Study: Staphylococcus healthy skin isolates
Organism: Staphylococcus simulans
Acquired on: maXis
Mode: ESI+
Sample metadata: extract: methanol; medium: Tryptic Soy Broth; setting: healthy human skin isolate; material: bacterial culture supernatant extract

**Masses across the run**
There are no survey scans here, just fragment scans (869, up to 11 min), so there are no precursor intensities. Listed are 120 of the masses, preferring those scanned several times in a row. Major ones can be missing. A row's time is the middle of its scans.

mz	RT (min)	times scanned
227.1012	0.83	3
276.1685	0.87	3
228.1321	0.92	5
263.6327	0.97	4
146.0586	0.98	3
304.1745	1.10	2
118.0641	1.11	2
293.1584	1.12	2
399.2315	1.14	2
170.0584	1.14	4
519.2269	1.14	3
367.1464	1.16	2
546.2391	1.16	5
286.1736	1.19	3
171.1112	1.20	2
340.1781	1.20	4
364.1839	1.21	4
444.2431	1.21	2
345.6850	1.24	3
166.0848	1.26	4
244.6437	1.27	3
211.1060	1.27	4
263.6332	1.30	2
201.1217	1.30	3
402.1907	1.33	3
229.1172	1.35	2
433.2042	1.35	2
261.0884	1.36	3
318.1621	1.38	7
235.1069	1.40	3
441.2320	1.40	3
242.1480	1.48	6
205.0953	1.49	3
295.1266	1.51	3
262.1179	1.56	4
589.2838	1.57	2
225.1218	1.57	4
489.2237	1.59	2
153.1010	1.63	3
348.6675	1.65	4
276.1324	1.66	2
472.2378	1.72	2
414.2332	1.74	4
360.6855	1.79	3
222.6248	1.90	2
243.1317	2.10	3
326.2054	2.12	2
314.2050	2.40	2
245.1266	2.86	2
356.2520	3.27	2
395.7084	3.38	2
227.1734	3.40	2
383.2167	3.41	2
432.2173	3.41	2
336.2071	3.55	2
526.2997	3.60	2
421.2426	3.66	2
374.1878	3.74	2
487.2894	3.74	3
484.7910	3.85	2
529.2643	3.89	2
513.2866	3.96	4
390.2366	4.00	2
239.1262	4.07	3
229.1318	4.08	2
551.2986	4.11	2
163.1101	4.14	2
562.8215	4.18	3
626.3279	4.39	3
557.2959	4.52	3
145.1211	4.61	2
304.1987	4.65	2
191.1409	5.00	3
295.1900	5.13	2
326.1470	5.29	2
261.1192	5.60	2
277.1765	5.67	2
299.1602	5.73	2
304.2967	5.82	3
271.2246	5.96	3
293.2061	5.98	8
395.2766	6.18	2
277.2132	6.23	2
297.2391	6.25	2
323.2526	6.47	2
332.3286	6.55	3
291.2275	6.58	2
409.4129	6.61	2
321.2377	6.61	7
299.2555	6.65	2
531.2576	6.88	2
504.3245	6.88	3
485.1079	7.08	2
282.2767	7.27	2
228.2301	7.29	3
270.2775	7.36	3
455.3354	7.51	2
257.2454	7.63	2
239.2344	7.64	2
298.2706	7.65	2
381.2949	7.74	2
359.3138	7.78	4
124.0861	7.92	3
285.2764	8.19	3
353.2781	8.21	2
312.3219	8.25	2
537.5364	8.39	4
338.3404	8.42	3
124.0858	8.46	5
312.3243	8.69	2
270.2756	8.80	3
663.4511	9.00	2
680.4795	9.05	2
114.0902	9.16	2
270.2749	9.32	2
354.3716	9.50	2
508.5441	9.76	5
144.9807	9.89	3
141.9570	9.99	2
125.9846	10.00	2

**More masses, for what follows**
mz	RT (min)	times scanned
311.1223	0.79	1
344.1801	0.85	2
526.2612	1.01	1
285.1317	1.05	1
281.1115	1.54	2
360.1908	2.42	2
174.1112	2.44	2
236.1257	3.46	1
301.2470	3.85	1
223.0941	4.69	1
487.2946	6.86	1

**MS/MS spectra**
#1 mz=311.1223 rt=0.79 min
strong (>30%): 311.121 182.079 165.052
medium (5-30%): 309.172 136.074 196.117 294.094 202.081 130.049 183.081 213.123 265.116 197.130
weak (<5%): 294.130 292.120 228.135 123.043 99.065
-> [M+H]+ of C14H18N2O6; probably Glutamyltyrosine, NC(CCC(=O)NC(Cc1ccc(O)cc1)C(=O)O)C(=O)O or a near isomer.
Annotated peaks:
  123.043 C7H7O2+
  130.049 C5H8NO3+
  136.074 C8H10NO+
  165.052 C4H9N2O5+
  182.079 C9H12NO3+
  197.130 C10H17N2O2+
  213.123 C10H17N2O3+ (C4H2O3 lost)
  265.116 C13H17N2O4+ (CH2O2 lost)
  294.094 C14H16NO6+ (NH3 lost)
  311.121 precursor
Ranked candidates for C14H18N2O6 [M+H]+:
  Glutamyltyrosine, NC(CCC(=O)NC(Cc1ccc(O)cc1)C(=O)O)C(=O)O (0.43)
  alpha-Glutamyl-Tyrosine, NC(CCC(=O)O)C(=O)NC(Cc1ccc(O)cc1)C(=O)O (0.08)
  NC(CCC(=O)NC(Cc1cccc(O)c1)C(=O)O)C(=O)O (in silico) (0.03)
  none of these (0.46)

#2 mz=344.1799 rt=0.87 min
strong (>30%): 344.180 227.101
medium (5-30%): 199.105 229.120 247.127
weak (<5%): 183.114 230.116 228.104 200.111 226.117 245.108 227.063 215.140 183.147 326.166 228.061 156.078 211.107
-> [M+H]+ of C15H25N3O6; a weak lead is Pro-Glu-Val, CC(C)C(NC(=O)C(CCC(=O)O)NC(=O)C1CCCN1)C(=O)O or something close to it. Class: Carboxylic acids and derivatives.
Annotated peaks:
  183.114 C9H15N2O2+
  183.147 C10H19N2O+
  199.105 C9H15N2O3+
  211.107 C10H15N2O3+
  215.140 C10H19N2O3+
  226.117 C10H16N3O3+
  227.063 C9H11N2O5+
  227.101 C10H15N2O4+
  228.061 C8H10N3O5+
  247.127 C10H19N2O5+ (C5H7NO lost)
  344.180 precursor

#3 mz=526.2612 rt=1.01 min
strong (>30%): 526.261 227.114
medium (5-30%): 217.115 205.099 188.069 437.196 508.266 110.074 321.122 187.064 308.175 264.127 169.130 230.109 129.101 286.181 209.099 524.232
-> [M+H]+ of C22H35N7O8; a weak lead is CC(C)CC(NC(=O)CNC(=O)C(N)CCC(=O)O)C(=O)NC(Cc1cnc[nH]1)C(=O)NC(C)C(=O)O or something close to it. A better scan would help confirm this.
Annotated peaks:
  308.175 C19H22N3O+
  526.261 precursor
Ranked candidates for C22H35N7O8 [M+H]+:
  CC(C)CC(NC(=O)CNC(=O)C(N)CCC(=O)O)C(=O)NC(Cc1cnc[nH]1)C(=O)NC(C)C(=O)O (0.22)
  CCC(C)C(NC(=O)CNC(=O)C(N)CCC(=O)O)C(=O)NC(Cc1cnc[nH]1)C(=O)NC(C)C(=O)O (in silico) (0.03)
  none of these (0.75)

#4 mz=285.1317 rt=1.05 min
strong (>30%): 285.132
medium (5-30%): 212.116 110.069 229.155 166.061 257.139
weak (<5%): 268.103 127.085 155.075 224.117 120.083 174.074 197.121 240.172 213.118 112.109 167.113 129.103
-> [M+H]+ of C15H16N4O2; a weak lead is CYCLO(-HIS-PHE), O=C1NC(Cc2cnc[nH]2)C(=O)NC1Cc1ccccc1 or something close to it. A better scan would help confirm this.
Annotated peaks:
  110.069 C5H8N3+
  127.085 C6H11N2O+
  166.061 C7H8N3O2+
  212.116 C13H14N3+ (C2H3NO2 lost)
  224.117 C14H14N3+ (CH3NO2 lost)
  257.139 C14H17N4O+ (CO lost)
  285.132 precursor

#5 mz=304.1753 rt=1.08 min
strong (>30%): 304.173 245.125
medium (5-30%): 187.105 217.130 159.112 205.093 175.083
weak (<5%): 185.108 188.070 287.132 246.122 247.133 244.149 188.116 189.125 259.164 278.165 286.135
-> [M+H]+ of C15H21N5O2; a weak lead is N=C(N)NCCCC1NC(=O)C(Cc2ccccc2)NC1=O or something close to it. A better scan would help confirm this.
Annotated peaks:
  159.112 C7H15N2O2+
  185.108 C12H13N2+
  188.070 C11H10NO2+
  188.116 C6H14N5O2+
  245.125 C14H17N2O2+ (CH5N3 lost)
  246.122 C13H16N3O2+ (C2H6N2 lost)
  304.173 precursor

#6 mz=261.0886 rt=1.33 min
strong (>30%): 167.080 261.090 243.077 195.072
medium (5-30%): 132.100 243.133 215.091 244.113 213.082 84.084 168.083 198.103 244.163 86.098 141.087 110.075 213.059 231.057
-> [M+H]+ of C10H16N2O4S; a weak lead is PyroGlu-Met, CSCCC(NC(=O)C1CCC(=O)N1)C(=O)O or something close to it. A better scan would help confirm this.
Annotated peaks:
  86.098 C5H12N+
  132.100 C6H14NO2+
  167.080 C8H11N2O2+ (C2H6O2S lost)
  243.077 C10H15N2O3S+ (H2O lost)
  261.090 precursor
Ranked candidates for C10H16N2O4S [M+H]+:
  PyroGlu-Met, CSCCC(NC(=O)C1CCC(=O)N1)C(=O)O (0.27)
  none of these (0.73)

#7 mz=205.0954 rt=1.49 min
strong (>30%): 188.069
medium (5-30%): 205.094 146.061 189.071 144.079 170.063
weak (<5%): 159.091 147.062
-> [M+H]+ of C11H12N2O2, probably Tryptophan, NC(Cc1c[nH]c2ccccc12)C(=O)O. Class: Indoles and derivatives.
Annotated peaks:
  144.079 C10H10N+ (CH3NO2 lost)
  146.061 C9H8NO+ (C2H5NO lost)
  188.069 C11H10NO2+ (NH3 lost)
Ranked candidates for C11H12N2O2 [M+H]+:
  Tryptophan, NC(Cc1c[nH]c2ccccc12)C(=O)O (0.83)
  none of these (0.17)

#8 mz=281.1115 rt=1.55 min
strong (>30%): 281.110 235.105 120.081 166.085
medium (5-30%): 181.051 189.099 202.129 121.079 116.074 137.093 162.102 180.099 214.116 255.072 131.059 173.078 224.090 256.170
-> [M+H]+ of C13H16N2O5; a weak lead is Asp-Phe, NC(CC(=O)O)C(=O)NC(Cc1ccccc1)C(=O)O or something close to it.

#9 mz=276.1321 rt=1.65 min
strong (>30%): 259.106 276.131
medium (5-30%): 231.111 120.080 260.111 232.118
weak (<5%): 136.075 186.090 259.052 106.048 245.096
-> [M+H]+ of C14H17N3O3; a weak lead is Cyclo(S-Phe-S-Gln), NC(=O)CCC1NC(=O)C(Cc2ccccc2)NC1=O or something close to it. Class: Carboxylic acids and derivatives.
Annotated peaks:
  120.080 C8H10N+
  136.075 C8H10NO+
  231.111 C13H15N2O2+ (CH3NO lost)
  259.106 C14H15N2O3+ (NH3 lost)
  276.131 precursor

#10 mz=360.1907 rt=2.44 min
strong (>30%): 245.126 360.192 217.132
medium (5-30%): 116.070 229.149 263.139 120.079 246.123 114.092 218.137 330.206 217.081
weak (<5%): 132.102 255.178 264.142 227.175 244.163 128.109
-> [M+H]+ of C19H25N3O4; probably Pro-Phe-Pro, O=C(NC(Cc1ccccc1)C(=O)N1CCCC1C(=O)O)C1CCCN1 or a near isomer.
Annotated peaks:
  114.092 C6H12NO+
  116.070 C5H10NO2+
  132.102 C6H14NO2+
  217.132 C13H17N2O+
  245.126 C14H17N2O2+
  246.123 C13H16N3O2+
  263.139 C14H19N2O3+ (C5H7NO lost)
  360.192 precursor

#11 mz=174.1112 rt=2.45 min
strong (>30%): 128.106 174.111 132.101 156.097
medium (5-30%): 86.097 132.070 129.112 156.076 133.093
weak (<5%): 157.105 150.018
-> C8H15NO3, seen as [M+H]+. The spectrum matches N-acetyl-l-leucine, CC(=O)NC(CC(C)C)C(=O)O (MSI level 2). A positional isomer or stereoisomer could give the same spectrum.
Annotated peaks:
  86.097 C5H12N+ (C3H4O3 lost)
  128.106 C7H14NO+ (CH2O2 lost)
  132.101 C6H14NO2+ (C2H2O lost)
  174.111 precursor

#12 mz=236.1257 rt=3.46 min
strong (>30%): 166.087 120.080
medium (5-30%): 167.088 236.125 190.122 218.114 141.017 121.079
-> [M+H]+ of C13H17NO3; best candidate, uncertain: Phe-C4:0, CCCC(=O)NC(Cc1ccccc1)C(=O)O.
Annotated peaks:
  120.080 C8H10N+
  166.087 C9H12NO2+ (C4H6O lost)
  190.122 C12H16NO+ (CH2O2 lost)
Ranked candidates for C13H17NO3 [M+H]+:
  Phe-C4:0, CCCC(=O)NC(Cc1ccccc1)C(=O)O (0.51)
  2-(2-methylpropanoylamino)-3-phenylpropanoic acid, CC(C)C(=O)NC(Cc1ccccc1)C(=O)O (0.18)
  none of these (0.31)

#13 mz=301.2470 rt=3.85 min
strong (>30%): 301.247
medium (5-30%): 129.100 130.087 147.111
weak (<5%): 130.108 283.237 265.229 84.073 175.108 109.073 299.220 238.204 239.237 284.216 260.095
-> [M+H]+ of C16H32N2O3; a weak lead is Lys-C10:0, CCCCCCCCCC(=O)NC(CCCCN)C(=O)O or something close to it.
Annotated peaks:
  129.100 C6H13N2O+
  130.087 C6H12NO2+
  147.111 C6H15N2O2+
  175.108 C7H15N2O3+
  265.229 C16H29N2O+ (2 H2O lost)
  283.237 C16H31N2O2+ (H2O lost)
  301.247 precursor
Ranked candidates for C16H32N2O3 [M+H]+:
  Lys-C10:0, CCCCCCCCCC(=O)NC(CCCCN)C(=O)O (0.31)
  none of these (0.69)

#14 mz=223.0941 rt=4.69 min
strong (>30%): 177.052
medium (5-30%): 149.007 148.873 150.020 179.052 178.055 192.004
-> [M+H]+ of C12H14O4, probably Diethyl phthalate, CCOC(=O)c1ccccc1C(=O)OCC. A better scan would help confirm this.
Annotated peaks:
  177.052 C10H9O3+ (C2H6O lost)
Ranked candidates for C12H14O4 [M+H]+:
  Diethyl phthalate, CCOC(=O)c1ccccc1C(=O)OCC (0.88)
  none of these (0.12)

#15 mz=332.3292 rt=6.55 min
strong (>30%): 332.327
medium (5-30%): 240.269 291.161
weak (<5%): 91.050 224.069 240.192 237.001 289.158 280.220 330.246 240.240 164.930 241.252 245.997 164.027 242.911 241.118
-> [M]+ of C23H42N: Benzyl-dimethyl-tetradecylammonium, CCCCCCCCCCCCCC[N+](C)(C)Cc1ccccc1, or an isomer much like it.

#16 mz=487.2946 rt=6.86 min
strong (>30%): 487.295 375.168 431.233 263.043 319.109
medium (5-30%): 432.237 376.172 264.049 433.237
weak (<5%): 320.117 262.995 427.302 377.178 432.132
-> [M+H]+ of C29H43O4P; best candidate, uncertain: CC(C)(C)c1cc2c(c(C(C)(C)C)c1)OP(=O)(O)Oc1c(cc(C(C)(C)C)cc1C(C)(C)C)C2. Class: Organic phosphoric acids and derivatives.
Annotated peaks:
  319.109 C17H20O4P+
  375.168 C21H28O4P+
  431.233 C25H36O4P+ (C4H8 lost)
  487.295 precursor
Ranked candidates for C29H43O4P [M+H]+:
  CC(C)(C)c1cc2c(c(C(C)(C)C)c1)OP(=O)(O)Oc1c(cc(C(C)(C)C)cc1C(C)(C)C)C2 (0.56)
  COP1(=O)Oc2c(cc(C(C)(C)C)cc2C(C)(C)C)-c2cc(C(C)(C)C)cc(C(C)(C)C)c2O1 (0.03)
  CC(C)(C)c1cc(C(C)(C)C)c2cc1Cc1cc(c(C(C)(C)C)cc1C(C)(C)C)OP(=O)(O)O2 (0.03)
  none of these (0.38)

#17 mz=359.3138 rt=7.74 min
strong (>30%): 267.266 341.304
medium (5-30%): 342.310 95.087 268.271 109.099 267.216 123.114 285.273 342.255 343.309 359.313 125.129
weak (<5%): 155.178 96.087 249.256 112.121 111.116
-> Probably MG 18:0, C21H42O4, as [M+H]+.
Annotated peaks:
  95.087 C7H11+
  155.178 C11H23+
  249.256 C18H33+
  267.266 C18H35O+ (C3H8O3 lost)
  341.304 C21H41O3+ (H2O lost)
  359.313 precursor

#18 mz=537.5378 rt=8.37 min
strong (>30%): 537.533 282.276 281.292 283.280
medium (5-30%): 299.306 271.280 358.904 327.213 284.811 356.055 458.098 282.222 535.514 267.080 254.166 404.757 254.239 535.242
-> [M+H]+ of C34H68N2O2; a weak lead is N-[2-(hexadecanoylamino)ethyl]hexadecanamide, CCCCCCCCCCCCCCCC(=O)NCCNC(=O)CCCCCCCCCCCCCCC or something close to it. A better scan would help confirm this.
Annotated peaks:
  281.292 C18H37N2+
  282.276 C18H36NO+
  299.306 C18H39N2O+
  537.533 precursor

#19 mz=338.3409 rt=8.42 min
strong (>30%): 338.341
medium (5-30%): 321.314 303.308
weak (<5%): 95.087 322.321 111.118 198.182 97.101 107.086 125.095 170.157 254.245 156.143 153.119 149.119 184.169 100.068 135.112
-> Probably FA 22:1 amide, C22H43NO, as [M+H]+.
Annotated peaks:
  95.087 C7H11+
  97.101 C7H13+
  107.086 C8H11+
  111.118 C8H15+
  125.095 C8H13O+
  184.169 C11H22NO+
  254.245 C16H32NO+ (C6H12 lost)
  303.308 C22H39+ (H2O + NH3 lost)
  321.314 C22H41O+ (NH3 lost)
  338.341 precursor

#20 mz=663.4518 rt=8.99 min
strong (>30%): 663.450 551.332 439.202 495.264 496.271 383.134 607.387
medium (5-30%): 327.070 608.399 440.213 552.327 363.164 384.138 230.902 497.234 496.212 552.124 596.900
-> [M+H]+ of C42H63O4P, probably Tris(2,4-di-tert-butylphenyl)phosphate, CC(C)(C)c1ccc(OP(=O)(Oc2ccc(C(C)(C)C)cc2C(C)(C)C)Oc2ccc(C(C)(C)C)cc2C(C)(C)C)c(C(C)(C)C)c1. Class: Organic phosphoric acids and derivatives.
Annotated peaks:
  439.202 C26H32O4P+
  495.264 C30H40O4P+
  551.332 C34H48O4P+
  607.387 C38H56O4P+ (C4H8 lost)
  663.450 precursor
Ranked candidates for C42H63O4P [M+H]+:
  Tris(2,4-di-tert-butylphenyl)phosphate, CC(C)(C)c1ccc(OP(=O)(Oc2ccc(C(C)(C)C)cc2C(C)(C)C)Oc2ccc(C(C)(C)C)cc2C(C)(C)C)c(C(C)(C)C)c1 (0.79)
  none of these (0.21)

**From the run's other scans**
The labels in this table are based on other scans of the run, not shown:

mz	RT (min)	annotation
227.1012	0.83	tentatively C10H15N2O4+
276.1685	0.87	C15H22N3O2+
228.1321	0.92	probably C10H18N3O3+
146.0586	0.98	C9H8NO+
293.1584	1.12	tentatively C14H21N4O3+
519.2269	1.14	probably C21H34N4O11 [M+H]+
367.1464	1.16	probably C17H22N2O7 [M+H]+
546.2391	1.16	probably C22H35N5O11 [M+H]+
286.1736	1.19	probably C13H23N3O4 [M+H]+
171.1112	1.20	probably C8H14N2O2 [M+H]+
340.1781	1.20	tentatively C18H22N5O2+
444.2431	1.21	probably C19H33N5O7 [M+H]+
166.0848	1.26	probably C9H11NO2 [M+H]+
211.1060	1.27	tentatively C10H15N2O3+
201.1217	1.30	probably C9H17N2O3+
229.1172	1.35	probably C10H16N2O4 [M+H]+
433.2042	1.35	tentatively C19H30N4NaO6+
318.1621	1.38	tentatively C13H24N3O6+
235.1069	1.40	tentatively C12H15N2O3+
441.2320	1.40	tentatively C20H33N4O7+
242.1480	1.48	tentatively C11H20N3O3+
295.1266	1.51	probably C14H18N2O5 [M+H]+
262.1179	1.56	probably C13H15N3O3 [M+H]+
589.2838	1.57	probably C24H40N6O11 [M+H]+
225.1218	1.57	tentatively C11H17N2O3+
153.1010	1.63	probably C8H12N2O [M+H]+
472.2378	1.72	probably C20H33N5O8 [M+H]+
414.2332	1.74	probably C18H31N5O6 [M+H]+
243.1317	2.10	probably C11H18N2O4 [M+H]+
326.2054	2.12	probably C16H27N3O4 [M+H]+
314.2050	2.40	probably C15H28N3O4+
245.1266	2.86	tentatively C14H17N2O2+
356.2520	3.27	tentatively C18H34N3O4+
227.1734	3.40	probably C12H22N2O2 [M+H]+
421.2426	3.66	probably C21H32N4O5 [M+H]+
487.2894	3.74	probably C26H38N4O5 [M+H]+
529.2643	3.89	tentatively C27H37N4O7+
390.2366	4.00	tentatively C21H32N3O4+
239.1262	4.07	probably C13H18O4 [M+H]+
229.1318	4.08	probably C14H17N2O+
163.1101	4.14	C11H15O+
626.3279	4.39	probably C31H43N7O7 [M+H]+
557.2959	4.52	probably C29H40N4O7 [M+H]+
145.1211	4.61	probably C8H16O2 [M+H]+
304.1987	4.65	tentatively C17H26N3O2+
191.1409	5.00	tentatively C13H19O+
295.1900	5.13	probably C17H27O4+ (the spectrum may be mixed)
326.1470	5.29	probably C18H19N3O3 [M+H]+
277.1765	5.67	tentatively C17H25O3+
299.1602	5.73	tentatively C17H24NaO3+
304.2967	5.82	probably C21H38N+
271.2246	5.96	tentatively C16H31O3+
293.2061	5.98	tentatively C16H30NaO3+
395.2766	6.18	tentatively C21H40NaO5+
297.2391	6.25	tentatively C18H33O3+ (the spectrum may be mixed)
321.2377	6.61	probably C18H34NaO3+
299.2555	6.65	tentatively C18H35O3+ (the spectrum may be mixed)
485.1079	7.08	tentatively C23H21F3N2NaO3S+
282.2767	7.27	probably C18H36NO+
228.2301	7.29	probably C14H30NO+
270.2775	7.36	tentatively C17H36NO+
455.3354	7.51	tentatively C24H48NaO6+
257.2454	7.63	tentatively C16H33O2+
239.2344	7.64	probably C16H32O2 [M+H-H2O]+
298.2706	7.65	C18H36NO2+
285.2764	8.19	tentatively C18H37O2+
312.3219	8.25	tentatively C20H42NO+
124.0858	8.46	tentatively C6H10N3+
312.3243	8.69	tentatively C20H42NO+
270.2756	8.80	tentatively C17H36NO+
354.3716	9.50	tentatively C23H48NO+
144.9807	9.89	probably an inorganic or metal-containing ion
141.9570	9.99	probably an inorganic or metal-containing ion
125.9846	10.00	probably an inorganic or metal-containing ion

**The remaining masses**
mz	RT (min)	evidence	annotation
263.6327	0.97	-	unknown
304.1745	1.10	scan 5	tentatively N=C(N)NCCCC1NC(=O)C(Cc2ccccc2)NC1=O or an isomer, C15H21N5O2 [M+H]+
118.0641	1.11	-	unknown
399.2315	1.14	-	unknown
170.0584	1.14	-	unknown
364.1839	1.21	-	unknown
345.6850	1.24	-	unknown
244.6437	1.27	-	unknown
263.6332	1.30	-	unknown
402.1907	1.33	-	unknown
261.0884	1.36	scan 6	tentatively PyroGlu-Met or an isomer, C10H16N2O4S [M+H]+
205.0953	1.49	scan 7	likely Tryptophan, C11H12N2O2 [M+H]+
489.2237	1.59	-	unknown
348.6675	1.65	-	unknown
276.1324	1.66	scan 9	tentatively Cyclo(S-Phe-S-Gln) or an isomer, C14H17N3O3 [M+H]+
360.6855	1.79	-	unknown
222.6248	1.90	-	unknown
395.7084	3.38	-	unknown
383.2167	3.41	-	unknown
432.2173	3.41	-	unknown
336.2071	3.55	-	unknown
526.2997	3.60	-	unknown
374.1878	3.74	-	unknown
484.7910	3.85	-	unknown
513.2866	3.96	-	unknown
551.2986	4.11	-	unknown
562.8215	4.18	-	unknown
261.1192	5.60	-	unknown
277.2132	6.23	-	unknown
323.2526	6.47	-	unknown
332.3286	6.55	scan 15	likely Benzyl-dimethyl-tetradecylammonium or an isomer, C23H42N [M]+, usually a lab contaminant
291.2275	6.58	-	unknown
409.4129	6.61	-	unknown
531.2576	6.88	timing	probably [M+2Na-H]+ of the molecule that gives 487.2946 (C29H43O4P), usually a lab contaminant
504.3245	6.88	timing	probably [M+NH4]+ of the molecule that gives 487.2946 (C29H43O4P), usually a lab contaminant
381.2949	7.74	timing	probably [M+Na]+ of the molecule that gives 359.3138 (likely MG 18:0)
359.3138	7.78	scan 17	likely MG 18:0, C21H42O4 [M+H]+
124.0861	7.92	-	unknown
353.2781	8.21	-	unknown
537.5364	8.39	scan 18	tentatively N-[2-(hexadecanoylamino)ethyl]hexadecanamide or an isomer, C34H68N2O2 [M+H]+, usually a lab contaminant
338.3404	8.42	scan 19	likely FA 22:1 amide, C22H43NO [M+H]+, usually a lab contaminant
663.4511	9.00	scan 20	likely Tris(2,4-di-tert-butylphenyl)phosphate, C42H63O4P [M+H]+, usually a lab contaminant
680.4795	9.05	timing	probably [M+NH4]+ of the molecule that gives 663.4511 (likely Tris(2,4-di-tert-butylphenyl)phosphate), usually a lab contaminant
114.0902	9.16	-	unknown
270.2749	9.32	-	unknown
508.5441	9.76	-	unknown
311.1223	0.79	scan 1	likely Glutamyltyrosine or an isomer, C14H18N2O6 [M+H]+
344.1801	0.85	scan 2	tentatively Pro-Glu-Val or an isomer, C15H25N3O6 [M+H]+
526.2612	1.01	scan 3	tentatively CC(C)CC(NC(=O)CNC(=O)C(N)CCC(=O)O)C(=O)NC(Cc1cnc[nH]1)C(=O)NC(C)C(=O)O or an isomer, C22H35N7O8 [M+H]+
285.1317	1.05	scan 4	tentatively CYCLO(-HIS-PHE) or an isomer, C15H16N4O2 [M+H]+
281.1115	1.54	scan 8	tentatively Asp-Phe or an isomer, C13H16N2O5 [M+H]+
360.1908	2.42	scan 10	likely Pro-Phe-Pro or an isomer, C19H25N3O4 [M+H]+
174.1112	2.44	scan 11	putatively N-acetyl-l-leucine or an isomer, C8H15NO3 [M+H]+
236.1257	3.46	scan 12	tentatively Phe-C4:0, C13H17NO3 [M+H]+
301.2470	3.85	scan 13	tentatively Lys-C10:0 or an isomer, C16H32N2O3 [M+H]+
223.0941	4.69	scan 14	likely Diethyl phthalate, C12H14O4 [M+H]+, usually a lab contaminant
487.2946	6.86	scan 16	tentatively CC(C)(C)c1cc2c(c(C(C)(C)C)c1)OP(=O)(O)Oc1c(cc(C(C)(C)C)cc1C(C)(C)C)C2, C29H43O4P [M+H]+, usually a lab contaminant

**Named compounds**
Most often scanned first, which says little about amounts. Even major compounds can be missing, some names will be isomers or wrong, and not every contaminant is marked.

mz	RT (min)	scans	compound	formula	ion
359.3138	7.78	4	likely MG 18:0	C21H42O4	[M+H]+
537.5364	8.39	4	tentatively N-[2-(hexadecanoylamino)ethyl]hexadecanamide or an isomer, usually a lab contaminant	C34H68N2O2	[M+H]+
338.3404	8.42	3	likely FA 22:1 amide, usually a lab contaminant	C22H43NO	[M+H]+
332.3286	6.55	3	likely Benzyl-dimethyl-tetradecylammonium or an isomer, usually a lab contaminant	C23H42N	[M]+
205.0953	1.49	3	likely Tryptophan	C11H12N2O2	[M+H]+
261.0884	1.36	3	tentatively PyroGlu-Met or an isomer	C10H16N2O4S	[M+H]+
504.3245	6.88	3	tentatively CC(C)(C)c1cc2c(c(C(C)(C)C)c1)OP(=O)(O)Oc1c(cc(C(C)(C)C)cc1C(C)(C)C)C2, usually a lab contaminant	C29H43O4P	probably [M+NH4]+
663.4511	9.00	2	likely Tris(2,4-di-tert-butylphenyl)phosphate, usually a lab contaminant	C42H63O4P	[M+H]+
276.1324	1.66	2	tentatively Cyclo(S-Phe-S-Gln) or an isomer	C14H17N3O3	[M+H]+
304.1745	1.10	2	tentatively N=C(N)NCCCC1NC(=O)C(Cc2ccccc2)NC1=O or an isomer	C15H21N5O2	[M+H]+
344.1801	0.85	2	tentatively Pro-Glu-Val or an isomer	C15H25N3O6	[M+H]+
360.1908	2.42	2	likely Pro-Phe-Pro or an isomer	C19H25N3O4	[M+H]+
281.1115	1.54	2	tentatively Asp-Phe or an isomer	C13H16N2O5	[M+H]+
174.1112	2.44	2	putatively N-acetyl-l-leucine or an isomer	C8H15NO3	[M+H]+
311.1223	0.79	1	likely Glutamyltyrosine or an isomer	C14H18N2O6	[M+H]+
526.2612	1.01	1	tentatively CC(C)CC(NC(=O)CNC(=O)C(N)CCC(=O)O)C(=O)NC(Cc1cnc[nH]1)C(=O)NC(C)C(=O)O or an isomer	C22H35N7O8	[M+H]+
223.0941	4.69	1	likely Diethyl phthalate, usually a lab contaminant	C12H14O4	[M+H]+
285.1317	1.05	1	tentatively CYCLO(-HIS-PHE) or an isomer	C15H16N4O2	[M+H]+
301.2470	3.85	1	tentatively Lys-C10:0 or an isomer	C16H32N2O3	[M+H]+
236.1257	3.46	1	tentatively Phe-C4:0	C13H17NO3	[M+H]+